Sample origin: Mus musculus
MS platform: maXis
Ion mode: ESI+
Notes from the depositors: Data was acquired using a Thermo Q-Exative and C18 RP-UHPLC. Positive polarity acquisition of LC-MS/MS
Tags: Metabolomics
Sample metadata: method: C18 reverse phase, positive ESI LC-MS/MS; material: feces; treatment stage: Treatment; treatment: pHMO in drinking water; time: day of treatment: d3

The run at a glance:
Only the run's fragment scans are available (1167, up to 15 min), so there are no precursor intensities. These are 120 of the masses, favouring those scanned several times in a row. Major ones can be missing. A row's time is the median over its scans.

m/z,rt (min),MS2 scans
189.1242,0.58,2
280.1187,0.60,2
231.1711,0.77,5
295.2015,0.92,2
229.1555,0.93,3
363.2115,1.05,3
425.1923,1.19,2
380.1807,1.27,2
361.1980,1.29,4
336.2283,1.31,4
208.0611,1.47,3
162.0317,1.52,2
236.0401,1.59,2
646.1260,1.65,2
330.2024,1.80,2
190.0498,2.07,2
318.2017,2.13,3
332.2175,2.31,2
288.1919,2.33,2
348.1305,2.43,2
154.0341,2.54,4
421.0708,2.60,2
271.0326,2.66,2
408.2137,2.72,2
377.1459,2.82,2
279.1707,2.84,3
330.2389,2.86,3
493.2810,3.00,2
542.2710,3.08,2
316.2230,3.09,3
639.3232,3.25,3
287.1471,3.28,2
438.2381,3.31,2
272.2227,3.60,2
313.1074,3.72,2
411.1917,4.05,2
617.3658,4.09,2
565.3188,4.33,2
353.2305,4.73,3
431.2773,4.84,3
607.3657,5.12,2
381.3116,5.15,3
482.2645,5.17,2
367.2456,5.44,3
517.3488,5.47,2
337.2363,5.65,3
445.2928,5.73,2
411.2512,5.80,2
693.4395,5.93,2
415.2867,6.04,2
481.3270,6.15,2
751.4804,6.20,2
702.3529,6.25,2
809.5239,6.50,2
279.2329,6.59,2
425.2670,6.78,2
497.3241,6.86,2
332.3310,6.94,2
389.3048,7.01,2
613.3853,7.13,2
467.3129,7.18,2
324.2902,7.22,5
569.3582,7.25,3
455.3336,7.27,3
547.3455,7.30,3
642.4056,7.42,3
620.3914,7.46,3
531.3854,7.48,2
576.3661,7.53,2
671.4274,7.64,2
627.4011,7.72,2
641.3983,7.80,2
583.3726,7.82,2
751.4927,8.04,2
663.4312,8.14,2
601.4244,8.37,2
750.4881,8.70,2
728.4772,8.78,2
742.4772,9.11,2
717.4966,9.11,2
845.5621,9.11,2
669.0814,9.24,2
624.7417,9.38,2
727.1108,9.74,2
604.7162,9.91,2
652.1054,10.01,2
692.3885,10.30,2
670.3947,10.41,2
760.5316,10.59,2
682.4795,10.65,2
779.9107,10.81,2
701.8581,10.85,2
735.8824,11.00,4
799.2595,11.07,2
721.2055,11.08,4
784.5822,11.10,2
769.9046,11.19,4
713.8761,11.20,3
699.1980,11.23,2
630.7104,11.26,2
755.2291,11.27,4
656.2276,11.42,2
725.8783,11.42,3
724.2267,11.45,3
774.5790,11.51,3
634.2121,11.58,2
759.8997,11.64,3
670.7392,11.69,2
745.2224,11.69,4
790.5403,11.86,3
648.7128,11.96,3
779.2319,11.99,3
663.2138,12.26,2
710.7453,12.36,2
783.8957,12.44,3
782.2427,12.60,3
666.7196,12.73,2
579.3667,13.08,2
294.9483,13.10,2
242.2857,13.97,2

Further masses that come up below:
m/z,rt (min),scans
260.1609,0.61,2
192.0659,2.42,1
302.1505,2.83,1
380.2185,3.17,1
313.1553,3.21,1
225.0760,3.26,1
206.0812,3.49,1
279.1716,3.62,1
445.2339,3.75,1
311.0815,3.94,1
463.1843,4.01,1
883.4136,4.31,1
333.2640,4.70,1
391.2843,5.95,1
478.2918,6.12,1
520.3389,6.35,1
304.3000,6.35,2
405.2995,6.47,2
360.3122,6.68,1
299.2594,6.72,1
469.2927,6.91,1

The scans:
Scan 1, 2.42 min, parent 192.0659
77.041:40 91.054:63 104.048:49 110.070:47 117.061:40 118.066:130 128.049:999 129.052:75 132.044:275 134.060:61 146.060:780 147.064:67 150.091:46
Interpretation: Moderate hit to (2-oxo-2,3-dihydro-1H-indol-3-yl)acetic acid, OC1=Nc2ccccc2C1CC(=O)O; C10H9NO3 as [M+H]+. The formula is firmer than the structure. Alternative with the same formula: 2-oxo-1,2,3,4-tetrahydroquinoline-4-carboxylic acid (O=C1CC(C(=O)O)c2ccccc2N1). (Organoheterocyclic compounds / Indoles and derivatives).
Assigned peaks: 91.054 C7H7+ | 104.048 C7H6N+ | 118.066 C8H8N+ | 128.049 C9H6N+ | 132.044 C8H6NO+ | 146.060 C9H8NO+

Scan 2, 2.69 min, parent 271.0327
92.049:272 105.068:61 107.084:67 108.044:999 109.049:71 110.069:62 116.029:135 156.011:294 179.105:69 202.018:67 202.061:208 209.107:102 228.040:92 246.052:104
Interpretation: [M+H]+ of C9H10N4O2S2, probably sulfamethizole, Cc1nnc(NS(=O)(=O)c2ccc(N)cc2)s1. Estimated probability 0.78. Class: Benzene and substituted derivatives.
Assigned peaks: 92.049 C6H6N+ | 108.044 C6H6NO+ | 116.029 C3H6N3S+ | 156.011 C6H6NO2S+
Possible structures for C9H10N4O2S2 [M+H]+ (probability): sulfamethizole, Cc1nnc(NS(=O)(=O)c2ccc(N)cc2)s1 (78%) | Cc1nsc(NS(=O)(=O)c2ccc(N)cc2)n1 (3%) | something else (19%)

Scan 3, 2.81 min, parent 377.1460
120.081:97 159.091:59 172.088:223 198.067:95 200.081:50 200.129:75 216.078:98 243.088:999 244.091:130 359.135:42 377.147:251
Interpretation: Formula C17H20N4O6, ion [M+H]+. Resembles Riboflavin (Cc1cc2nc3c(=O)[nH]c(=O)nc-3n(CC(O)C(O)C(O)CO)c2cc1C) but not peak for peak; possibly an isomer. (Pteridines and derivatives).
Assigned peaks: 172.088 C10H10N3+ | 198.067 C11H8N3O+ | 200.081 C11H10N3O+ | 216.078 C11H10N3O2+ | 377.147 C17H21N4O6+ (precursor)

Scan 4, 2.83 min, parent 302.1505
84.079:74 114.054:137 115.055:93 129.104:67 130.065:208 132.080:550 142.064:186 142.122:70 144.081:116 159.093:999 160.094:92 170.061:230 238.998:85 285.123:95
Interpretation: [M+H]+ of C16H19N3O3; probably trp-pro, NC(Cc1c[nH]c2ccccc12)C(=O)N1CCCC1C(=O)O or a near isomer. Estimated probability 0.80. Class: Carboxylic acids and derivatives.
Assigned peaks: 114.054 C5H8NO2+ | 115.055 C9H7+ | 130.065 C9H8N+ | 132.080 C9H10N+ | 142.064 C10H8N+ | 142.122 C8H16NO+ | 144.081 C10H10N+ | 159.093 C10H11N2+ | 170.061 C11H8NO+ | 285.123 C16H17N2O3+

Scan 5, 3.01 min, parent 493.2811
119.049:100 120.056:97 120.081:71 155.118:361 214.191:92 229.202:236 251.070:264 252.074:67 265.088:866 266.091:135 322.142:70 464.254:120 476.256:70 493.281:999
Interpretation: Tentatively O=C1C2c3cc(ccc3OC2c2ccc(O)cc2)C2CC(O)=NCCCN1CCCCNCCCN2 or a related isomer (C28H36N4O4, [M+H]+). Estimated probability 0.51.
Assigned peaks: 119.049 C8H7O+ | 120.056 C6H6N3+ | 120.081 C8H10N+ | 155.118 C8H15N2O+ | 214.191 C11H24N3O+ | 229.202 C11H25N4O+ | 251.070 C16H11O3+ | 265.088 C17H13O3+ | 322.142 C20H20NO3+ | 464.254 C27H34N3O4+ | 476.256 C28H34N3O4+ | 493.281 C28H37N4O4+ (precursor)
Possible structures for C28H36N4O4 [M+H]+ (probability): O=C1C2c3cc(ccc3OC2c2ccc(O)cc2)C2CC(O)=NCCCN1CCCCNCCCN2 (35%) | O=C1CC2NCCCNCCCCN(CCCN1)C(=O)C=Cc1ccc(O)c(c1)Oc1ccc2cc1 (12%) | O=C1CC2NCCCNCCCCN(CCCN1)C(=O)C1c3c(cccc32)OC1c1ccc(O)cc1 (11%) | O=C1CC2NCCCCNCCCN(CCCN1)C(=O)C1c3cc2ccc3OC1c1ccc(O)cc1 (6%) | something else (36%)

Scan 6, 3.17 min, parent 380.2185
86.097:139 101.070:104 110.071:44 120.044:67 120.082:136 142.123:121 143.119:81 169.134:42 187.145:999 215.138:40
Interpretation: Tentatively Thr-Ile-Phe, CCC(C)C(NC(=O)C(N)C(C)O)C(=O)NC(Cc1ccccc1)C(=O)O or a related isomer (C19H29N3O5, [M+H]+). Estimated probability 0.52. Class: Polypeptides.
Assigned peaks: 86.097 C5H12N+ | 101.070 C4H9N2O+ | 110.071 C5H8N3+ | 120.044 C7H6NO+ | 120.082 C8H10N+ | 142.123 C8H16NO+ | 143.119 C7H15N2O+ | 169.134 C9H17N2O+ | 187.145 C9H19N2O2+ | 215.138 C10H19N2O3+
Possible structures for C19H29N3O5 [M+H]+ (probability): Thr-Ile-Phe, CCC(C)C(NC(=O)C(N)C(C)O)C(=O)NC(Cc1ccccc1)C(=O)O (44%) | Thr-Leu-Phe, CC(C)CC(NC(=O)C(N)C(C)O)C(=O)NC(Cc1ccccc1)C(=O)O (7%) | something else (49%)

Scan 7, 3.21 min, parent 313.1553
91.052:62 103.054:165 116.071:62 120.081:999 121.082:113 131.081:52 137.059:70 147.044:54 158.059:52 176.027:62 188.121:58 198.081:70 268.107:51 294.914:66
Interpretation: Tentatively Phe-Phe, NC(Cc1ccccc1)C(=O)NC(Cc1ccccc1)C(=O)O or a related isomer (C18H20N2O3, [M+H]+). Estimated probability 0.58. Class: Carboxylic acids and derivatives.
Assigned peaks: 91.052 C2H7N2O2+ | 103.054 C8H7+ | 116.071 C5H10NO2+ | 120.081 C8H10N+ | 131.081 C5H11N2O2+ | 137.059 C8H9O2+ | 147.044 C9H7O2+ | 158.059 C10H8NO+

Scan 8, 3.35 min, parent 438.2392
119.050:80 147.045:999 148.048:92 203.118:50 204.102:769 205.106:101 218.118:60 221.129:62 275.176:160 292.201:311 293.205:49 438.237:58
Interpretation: Neutral formula C25H31N3O4 ([M+H]+); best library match Dicoumaroyl Spermidine, SMILES O=C(C=Cc1ccc(O)cc1)NCCCCNCCCNC(=O)C=Cc1ccc(O)cc1. Class: Benzenoids > Benzene and substituted derivatives.
Assigned peaks: 119.050 C8H7O+ | 147.045 C9H7O2+ coumaroyl acylium | 203.118 C12H15N2O+ | 204.102 C12H14NO2+ | 221.129 C12H17N2O2+ | 275.176 C16H23N2O2+ | 292.201 C16H26N3O2+ | 438.237 C25H32N3O4+ (precursor)

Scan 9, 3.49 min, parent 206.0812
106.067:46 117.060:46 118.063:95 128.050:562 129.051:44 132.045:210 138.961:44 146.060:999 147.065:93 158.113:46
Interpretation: Tentatively Methyl oxindole-3-acetate, COC(=O)CC1C(=O)Nc2ccccc21 (C11H11NO3, [M+H]+). Estimated probability 0.65. Class: Indoles and derivatives.
Assigned peaks: 128.050 C9H6N+ | 132.045 C8H6NO+ | 146.060 C9H8NO+
Possible structures for C11H11NO3 [M+H]+ (probability): Methyl oxindole-3-acetate, COC(=O)CC1C(=O)Nc2ccccc21 (65%) | 2-(4-oxo-2,3-dihydro-1H-quinolin-2-yl)acetic acid, O=C(O)CC1CC(=O)c2ccccc2N1 (4%) | something else (31%)

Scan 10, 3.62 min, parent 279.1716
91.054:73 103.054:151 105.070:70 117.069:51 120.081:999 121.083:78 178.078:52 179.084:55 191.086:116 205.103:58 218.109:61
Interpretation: Tentatively Phenylalanylisoleucine, CCC(C)C(NC(=O)C(N)Cc1ccccc1)C(=O)O or a related isomer (C15H22N2O3, [M+H]+). Estimated probability 0.68. Class: Carboxylic acids and derivatives.
Assigned peaks: 91.054 C7H7+ | 103.054 C8H7+ | 105.070 C8H9+ | 117.069 C9H9+ | 120.081 C8H10N+

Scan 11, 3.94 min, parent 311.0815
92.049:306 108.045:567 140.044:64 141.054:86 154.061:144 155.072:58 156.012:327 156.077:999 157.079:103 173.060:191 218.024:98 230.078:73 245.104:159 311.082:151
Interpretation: [M+H]+ of C12H14N4O4S, probably Sulfadimethoxine, COc1cc(NS(=O)(=O)c2ccc(N)cc2)nc(OC)n1. Estimated probability 0.76. Class: Benzene and substituted derivatives.
Assigned peaks: 92.049 C6H6N+ | 108.045 C6H6NO+ | 141.054 C7H9O3+ | 154.061 C6H8N3O2+ | 155.072 C8H11O3+ | 156.012 C6H6NO2S+ | 156.077 C6H10N3O2+ | 218.024 C6H8N3O4S+ | 245.104 C12H13N4O2+ | 311.082 C12H15N4O4S+ (precursor)
Possible structures for C12H14N4O4S [M+H]+ (probability): Sulfadimethoxine, COc1cc(NS(=O)(=O)c2ccc(N)cc2)nc(OC)n1 (76%) | sulphamoprine, COc1cc(OC)nc(NS(=O)(=O)c2ccc(N)cc2)n1 (9%) | Sulfadoxine, COc1ncnc(NS(=O)(=O)c2ccc(N)cc2)c1OC (5%) | something else (10%)

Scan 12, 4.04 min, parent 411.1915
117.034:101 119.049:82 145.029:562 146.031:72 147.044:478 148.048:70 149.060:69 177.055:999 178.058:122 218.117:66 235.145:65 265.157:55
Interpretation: [M+H]+ of C23H26N2O5, probably COc1cc(C=CC(=O)NCCCCNC(=O)C=Cc2ccc(O)cc2)ccc1O. Estimated probability 0.72. Class: Cinnamic acids and derivatives.
Assigned peaks: 117.034 C8H5O+ | 119.049 C8H7O+ | 145.029 C9H5O2+ | 147.044 C9H7O2+ coumaroyl acylium | 149.060 C9H9O2+ | 177.055 C10H9O3+ feruloyl acylium | 218.117 C13H16NO2+ | 235.145 C13H19N2O2+
Possible structures for C23H26N2O5 [M+H]+ (probability): COc1cc(C=CC(=O)NCCCCNC(=O)C=Cc2ccc(O)cc2)ccc1O (72%) | Coumaroyl feruloylputrescine, COc1cc(C=CC(=O)N(CCCCN)C(=O)C=Cc2ccc(O)cc2)ccc1O (4%) | something else (24%)

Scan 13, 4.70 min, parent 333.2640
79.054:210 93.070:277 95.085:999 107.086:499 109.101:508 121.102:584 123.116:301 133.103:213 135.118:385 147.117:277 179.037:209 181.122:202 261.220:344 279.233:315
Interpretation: Tentatively 9,10,11-trihydroxyoctadecanoic acid, CCCCCCCC(O)C(O)C(O)CCCCCCCC(=O)O or a related isomer (C18H36O5, [M+H]+). Estimated probability 0.57. Class: Fatty Acyls.
Assigned peaks: 79.054 C6H7+ | 93.070 C7H9+ | 95.085 C7H11+ | 107.086 C8H11+ | 109.101 C8H13+ | 121.102 C9H13+ | 123.116 C9H15+ | 135.118 C10H15+ | 147.117 C11H15+ | 181.122 C11H17O2+ | 261.220 C18H29O+ | 279.233 C18H31O2+

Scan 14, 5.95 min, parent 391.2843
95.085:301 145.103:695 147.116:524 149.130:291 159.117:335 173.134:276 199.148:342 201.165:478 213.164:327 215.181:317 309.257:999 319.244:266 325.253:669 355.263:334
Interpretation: [M+H]+ of C24H38O4. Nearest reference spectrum 12-Ketolithocholic acid, CC(CCC(=O)O)C1CCC2C3CCC4CC(O)CCC4(C)C3CC(=O)C12C; the fit is partial, so an isomer is as likely. (Lipids and lipid-like molecules > Steroids and steroid derivatives).
Assigned peaks: 95.085 C7H11+ | 145.103 C11H13+ | 147.116 C11H15+ | 159.117 C12H15+ | 199.148 C15H19+ | 201.165 C15H21+ | 213.164 C16H21+ | 215.181 C16H23+ | 309.257 C23H33+ | 319.244 C24H31+ | 355.263 C24H35O2+

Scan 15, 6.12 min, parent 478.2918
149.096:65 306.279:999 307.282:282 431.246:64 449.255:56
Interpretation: Tentatively GP-NAE 18:2, CCCCCC=CCC=CCCCCCCCC(=O)NCCOP(=O)(O)OCC(O)CO or a related isomer (C23H44NO7P, [M+H]+). Estimated probability 0.52. Class: Glycerophospholipids.
Assigned peaks: 149.096 C10H13O+ | 306.279 C20H36NO+

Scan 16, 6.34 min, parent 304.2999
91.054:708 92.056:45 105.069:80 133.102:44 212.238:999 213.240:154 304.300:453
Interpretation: [M]+ of C21H38N; probably Benzododecinium, CCCCCCCCCCCC[N+](C)(C)Cc1ccccc1 or a near isomer. Estimated probability 0.90. Class: Benzene and substituted derivatives. A better scan would help confirm this.
Assigned peaks: 91.054 C7H7+ | 105.069 C8H9+ | 133.102 C10H13+ | 212.238 C14H30N+ | 304.300 C21H38N+ (precursor)

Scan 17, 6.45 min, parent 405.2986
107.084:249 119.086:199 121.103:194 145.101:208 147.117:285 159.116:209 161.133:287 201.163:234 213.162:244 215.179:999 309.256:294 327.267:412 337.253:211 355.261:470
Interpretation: Formula C25H40O4, ion [M+H]+. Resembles methyl (3alpha)-3-hydroxy-12-oxocholan-24-oate (COC(=O)CCC(C)C1CCC2C3CCC4CC(O)CCC4(C)C3CC(=O)C12C) but not peak for peak; possibly an isomer. Belongs to Lipids and lipid-like molecules > Steroids and steroid derivatives.
Assigned peaks: 107.084 C8H11+ | 119.086 C9H11+ | 121.103 C9H13+ | 145.101 C11H13+ | 147.117 C11H15+ | 159.116 C12H15+ | 161.133 C12H17+ | 201.163 C15H21+ | 213.162 C16H21+ | 215.179 C16H23+ | 309.256 C23H33+ | 327.267 C23H35O+ | 337.253 C24H33O+ | 355.261 C24H35O2+

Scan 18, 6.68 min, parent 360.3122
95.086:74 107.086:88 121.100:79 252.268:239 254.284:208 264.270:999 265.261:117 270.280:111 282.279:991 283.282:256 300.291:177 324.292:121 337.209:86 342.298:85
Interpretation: A weak lead: Cer 20:0;O3, C20H41NO4, [M+H]+. Estimated probability 0.67.
Assigned peaks: 95.086 C7H11+ | 107.086 C8H11+ | 121.100 C9H13+ | 252.268 C17H34N+ | 254.284 C17H36N+ | 264.270 C18H34N+ | 270.280 C17H36NO+ | 282.279 C18H36NO+ | 300.291 C18H38NO2+ | 324.292 C20H38NO2+ | 342.298 C20H40NO3+

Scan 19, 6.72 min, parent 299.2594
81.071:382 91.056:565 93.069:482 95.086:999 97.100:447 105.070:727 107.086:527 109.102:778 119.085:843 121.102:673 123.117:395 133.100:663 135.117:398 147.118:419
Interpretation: A weak lead: FA 18:1;O, C18H34O3, [M+H]+. Estimated probability 0.50.
Assigned peaks: 81.071 C6H9+ | 93.069 C7H9+ | 95.086 C7H11+ | 97.100 C7H13+ | 105.070 C8H9+ | 107.086 C8H11+ | 109.102 C8H13+ | 119.085 C9H11+ | 121.102 C9H13+ | 123.117 C9H15+ | 133.100 C10H13+ | 135.117 C10H15+ | 147.118 C11H15+

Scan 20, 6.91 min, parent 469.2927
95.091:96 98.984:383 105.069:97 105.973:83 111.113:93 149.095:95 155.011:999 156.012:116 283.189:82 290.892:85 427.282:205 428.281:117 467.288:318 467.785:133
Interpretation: A weak lead: LPG O-16:1, C22H45O8P, [M+H]+. A better scan would help confirm this. Estimated probability 0.54.
Assigned peaks: 98.984 H4O4P+ | 105.069 C8H9+ | 155.011 C3H8O5P+ | 427.282 C20H44O7P+

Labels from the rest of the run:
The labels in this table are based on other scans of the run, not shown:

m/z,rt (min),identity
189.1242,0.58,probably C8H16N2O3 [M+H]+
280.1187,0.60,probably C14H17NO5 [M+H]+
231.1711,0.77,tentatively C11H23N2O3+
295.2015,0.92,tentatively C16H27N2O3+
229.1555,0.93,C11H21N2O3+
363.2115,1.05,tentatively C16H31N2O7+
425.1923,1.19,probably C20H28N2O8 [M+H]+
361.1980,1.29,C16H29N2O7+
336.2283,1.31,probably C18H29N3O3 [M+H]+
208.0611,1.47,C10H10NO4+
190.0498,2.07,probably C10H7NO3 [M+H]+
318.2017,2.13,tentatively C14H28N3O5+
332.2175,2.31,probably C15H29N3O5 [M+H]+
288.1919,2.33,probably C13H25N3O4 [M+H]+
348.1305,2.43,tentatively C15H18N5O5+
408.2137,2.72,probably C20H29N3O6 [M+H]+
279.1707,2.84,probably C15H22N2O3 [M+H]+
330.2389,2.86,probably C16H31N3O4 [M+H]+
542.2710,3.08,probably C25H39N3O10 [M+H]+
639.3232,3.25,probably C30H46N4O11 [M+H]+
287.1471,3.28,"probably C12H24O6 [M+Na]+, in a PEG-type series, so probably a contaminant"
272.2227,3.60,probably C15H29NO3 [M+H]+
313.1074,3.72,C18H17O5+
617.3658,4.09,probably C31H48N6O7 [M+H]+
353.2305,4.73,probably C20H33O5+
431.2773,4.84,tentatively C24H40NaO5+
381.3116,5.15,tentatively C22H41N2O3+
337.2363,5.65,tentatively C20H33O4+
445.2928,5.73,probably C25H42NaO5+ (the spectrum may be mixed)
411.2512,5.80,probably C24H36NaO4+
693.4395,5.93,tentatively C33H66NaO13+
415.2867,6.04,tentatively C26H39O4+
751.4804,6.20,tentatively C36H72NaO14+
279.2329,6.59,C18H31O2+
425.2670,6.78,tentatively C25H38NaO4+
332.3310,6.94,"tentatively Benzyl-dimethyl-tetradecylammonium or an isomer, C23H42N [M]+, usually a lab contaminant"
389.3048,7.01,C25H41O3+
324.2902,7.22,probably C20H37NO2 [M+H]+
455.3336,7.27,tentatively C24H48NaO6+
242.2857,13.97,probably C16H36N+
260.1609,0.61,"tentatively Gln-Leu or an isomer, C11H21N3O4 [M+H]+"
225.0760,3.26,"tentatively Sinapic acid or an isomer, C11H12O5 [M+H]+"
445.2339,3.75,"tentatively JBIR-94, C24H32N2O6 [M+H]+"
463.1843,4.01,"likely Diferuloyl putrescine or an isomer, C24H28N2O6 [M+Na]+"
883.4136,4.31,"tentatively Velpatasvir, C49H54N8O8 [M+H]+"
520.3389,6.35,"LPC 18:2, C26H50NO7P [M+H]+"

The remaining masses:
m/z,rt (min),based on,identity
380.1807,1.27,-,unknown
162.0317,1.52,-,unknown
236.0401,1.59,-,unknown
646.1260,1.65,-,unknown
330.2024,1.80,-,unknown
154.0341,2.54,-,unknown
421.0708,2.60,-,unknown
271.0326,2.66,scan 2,"likely sulfamethizole, C9H10N4O2S2 [M+H]+, often an added standard"
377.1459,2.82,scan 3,"tentatively Riboflavin or an isomer, C17H20N4O6 [M+H]+"
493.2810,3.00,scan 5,"tentatively O=C1C2c3cc(ccc3OC2c2ccc(O)cc2)C2CC(O)=NCCCN1CCCCNCCCN2 or an isomer, C28H36N4O4 [M+H]+"
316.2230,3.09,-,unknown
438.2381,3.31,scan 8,"putatively Dicoumaroyl Spermidine, C25H31N3O4 [M+H]+"
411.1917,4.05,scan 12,"likely COc1cc(C=CC(=O)NCCCCNC(=O)C=Cc2ccc(O)cc2)ccc1O, C23H26N2O5 [M+H]+"
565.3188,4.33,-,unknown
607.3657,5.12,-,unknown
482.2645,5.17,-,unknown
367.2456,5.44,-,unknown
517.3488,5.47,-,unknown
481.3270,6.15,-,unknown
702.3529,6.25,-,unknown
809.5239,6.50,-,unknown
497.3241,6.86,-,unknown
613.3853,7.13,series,"likely an ethoxylated polymer, one of a series 44.026 Da apart in neutral mass"
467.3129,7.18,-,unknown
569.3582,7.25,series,"likely an ethoxylated polymer, one of a series 44.026 Da apart in neutral mass"
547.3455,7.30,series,"likely an ethoxylated polymer, one of a series 44.026 Da apart in neutral mass"
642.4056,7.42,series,"likely an ethoxylated polymer, one of a series 44.026 Da apart in neutral mass"
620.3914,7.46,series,"likely an ethoxylated polymer, one of a series 44.026 Da apart in neutral mass"
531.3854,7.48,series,"likely an ethoxylated polymer, one of a series 44.026 Da apart in neutral mass"
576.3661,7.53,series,"likely an ethoxylated polymer, one of a series 44.026 Da apart in neutral mass"
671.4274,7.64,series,"likely an ethoxylated polymer, one of a series 44.026 Da apart in neutral mass"
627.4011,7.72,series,"likely an ethoxylated polymer, one of a series 44.026 Da apart in neutral mass"
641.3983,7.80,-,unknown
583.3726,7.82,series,"likely an ethoxylated polymer, one of a series 44.026 Da apart in neutral mass"
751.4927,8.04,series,"likely an ethoxylated polymer, one of a series 44.026 Da apart in neutral mass"
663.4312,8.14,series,"likely an ethoxylated polymer, one of a series 44.026 Da apart in neutral mass"
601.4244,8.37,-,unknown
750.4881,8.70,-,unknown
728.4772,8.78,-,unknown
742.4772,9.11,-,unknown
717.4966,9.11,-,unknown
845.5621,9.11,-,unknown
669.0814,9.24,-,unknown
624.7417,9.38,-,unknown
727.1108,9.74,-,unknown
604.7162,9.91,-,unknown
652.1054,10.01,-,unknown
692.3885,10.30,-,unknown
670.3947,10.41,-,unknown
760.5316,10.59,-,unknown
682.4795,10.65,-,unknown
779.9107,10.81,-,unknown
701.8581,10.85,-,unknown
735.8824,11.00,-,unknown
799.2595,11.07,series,"likely an ethoxylated polymer, one of a series 44.026 Da apart in neutral mass"
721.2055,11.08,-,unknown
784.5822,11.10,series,"likely an ethoxylated polymer, one of a series 44.026 Da apart in neutral mass"
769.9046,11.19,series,"likely an ethoxylated polymer, one of a series 44.026 Da apart in neutral mass"
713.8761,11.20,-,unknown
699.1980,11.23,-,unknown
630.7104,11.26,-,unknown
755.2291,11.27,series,"likely an ethoxylated polymer, one of a series 44.026 Da apart in neutral mass"
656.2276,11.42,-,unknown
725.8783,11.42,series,"likely an ethoxylated polymer, one of a series 44.026 Da apart in neutral mass"
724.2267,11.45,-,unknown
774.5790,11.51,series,"likely an ethoxylated polymer, one of a series 44.026 Da apart in neutral mass"
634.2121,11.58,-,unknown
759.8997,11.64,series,"likely an ethoxylated polymer, one of a series 44.026 Da apart in neutral mass"
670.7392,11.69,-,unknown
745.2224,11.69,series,"likely an ethoxylated polymer, one of a series 44.026 Da apart in neutral mass"
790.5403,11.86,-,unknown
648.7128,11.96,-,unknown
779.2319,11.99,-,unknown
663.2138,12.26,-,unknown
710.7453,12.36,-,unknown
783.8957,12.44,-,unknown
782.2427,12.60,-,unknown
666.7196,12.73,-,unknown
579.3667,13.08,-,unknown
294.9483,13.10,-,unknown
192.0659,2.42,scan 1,"tentatively (2-oxo-2,3-dihydro-1H-indol-3-yl)acetic acid or an isomer, C10H9NO3 [M+H]+"
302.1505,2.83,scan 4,"likely trp-pro or an isomer, C16H19N3O3 [M+H]+"
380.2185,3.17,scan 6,"tentatively Thr-Ile-Phe or an isomer, C19H29N3O5 [M+H]+"
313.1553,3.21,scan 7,"tentatively Phe-Phe or an isomer, C18H20N2O3 [M+H]+"
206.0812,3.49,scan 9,"tentatively Methyl oxindole-3-acetate, C11H11NO3 [M+H]+"
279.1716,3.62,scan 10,"tentatively Phenylalanylisoleucine or an isomer, C15H22N2O3 [M+H]+"
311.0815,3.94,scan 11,"likely Sulfadimethoxine, C12H14N4O4S [M+H]+, often an added standard"
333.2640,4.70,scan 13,"tentatively 9,10,11-trihydroxyoctadecanoic acid or an isomer, C18H36O5 [M+H]+"
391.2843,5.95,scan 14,"tentatively 12-Ketolithocholic acid or an isomer, C24H38O4 [M+H]+"
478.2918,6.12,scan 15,"tentatively GP-NAE 18:2 or an isomer, C23H44NO7P [M+H]+"
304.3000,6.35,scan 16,"likely Benzododecinium or an isomer, C21H38N [M]+, usually a lab contaminant"
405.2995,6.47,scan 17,"tentatively methyl (3alpha)-3-hydroxy-12-oxocholan-24-oate or an isomer, C25H40O4 [M+H]+"
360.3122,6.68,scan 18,"tentatively Cer 20:0;O3, C20H41NO4 [M+H]+"
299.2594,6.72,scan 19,"tentatively FA 18:1;O, C18H34O3 [M+H]+"
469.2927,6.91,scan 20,"tentatively LPG O-16:1, C22H45O8P [M+H]+"

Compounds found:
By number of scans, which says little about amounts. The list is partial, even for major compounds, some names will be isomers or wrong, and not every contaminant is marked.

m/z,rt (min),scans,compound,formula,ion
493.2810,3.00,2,tentatively O=C1C2c3cc(ccc3OC2c2ccc(O)cc2)C2CC(O)=NCCCN1CCCCNCCCN2 or an isomer,C28H36N4O4,[M+H]+
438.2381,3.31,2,putatively Dicoumaroyl Spermidine,C25H31N3O4,[M+H]+
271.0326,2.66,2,"likely sulfamethizole, often an added standard",C9H10N4O2S2,[M+H]+
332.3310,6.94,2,"tentatively Benzyl-dimethyl-tetradecylammonium or an isomer, usually a lab contaminant",C23H42N,[M]+
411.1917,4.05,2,likely COc1cc(C=CC(=O)NCCCCNC(=O)C=Cc2ccc(O)cc2)ccc1O,C23H26N2O5,[M+H]+
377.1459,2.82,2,tentatively Riboflavin or an isomer,C17H20N4O6,[M+H]+
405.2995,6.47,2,tentatively methyl (3alpha)-3-hydroxy-12-oxocholan-24-oate or an isomer,C25H40O4,[M+H]+
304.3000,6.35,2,"likely Benzododecinium or an isomer, usually a lab contaminant",C21H38N,[M]+
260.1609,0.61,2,tentatively Gln-Leu or an isomer,C11H21N3O4,[M+H]+
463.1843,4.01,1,likely Diferuloyl putrescine or an isomer,C24H28N2O6,[M+Na]+
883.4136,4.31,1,tentatively Velpatasvir,C49H54N8O8,[M+H]+
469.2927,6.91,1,tentatively LPG O-16:1,C22H45O8P,[M+H]+
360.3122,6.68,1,tentatively Cer 20:0;O3,C20H41NO4,[M+H]+
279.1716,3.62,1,tentatively Phenylalanylisoleucine or an isomer,C15H22N2O3,[M+H]+
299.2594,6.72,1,tentatively FA 18:1;O,C18H34O3,[M+H]+
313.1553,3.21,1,tentatively Phe-Phe or an isomer,C18H20N2O3,[M+H]+
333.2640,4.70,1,"tentatively 9,10,11-trihydroxyoctadecanoic acid or an isomer",C18H36O5,[M+H]+
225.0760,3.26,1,tentatively Sinapic acid or an isomer,C11H12O5,[M+H]+
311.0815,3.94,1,"likely Sulfadimethoxine, often an added standard",C12H14N4O4S,[M+H]+
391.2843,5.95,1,tentatively 12-Ketolithocholic acid or an isomer,C24H38O4,[M+H]+
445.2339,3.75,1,tentatively JBIR-94,C24H32N2O6,[M+H]+
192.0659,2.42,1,"tentatively (2-oxo-2,3-dihydro-1H-indol-3-yl)acetic acid or an isomer",C10H9NO3,[M+H]+
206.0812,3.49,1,tentatively Methyl oxindole-3-acetate,C11H11NO3,[M+H]+
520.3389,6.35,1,LPC 18:2,C26H50NO7P,[M+H]+
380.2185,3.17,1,tentatively Thr-Ile-Phe or an isomer,C19H29N3O5,[M+H]+
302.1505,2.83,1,likely trp-pro or an isomer,C16H19N3O3,[M+H]+
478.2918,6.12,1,tentatively GP-NAE 18:2 or an isomer,C23H44NO7P,[M+H]+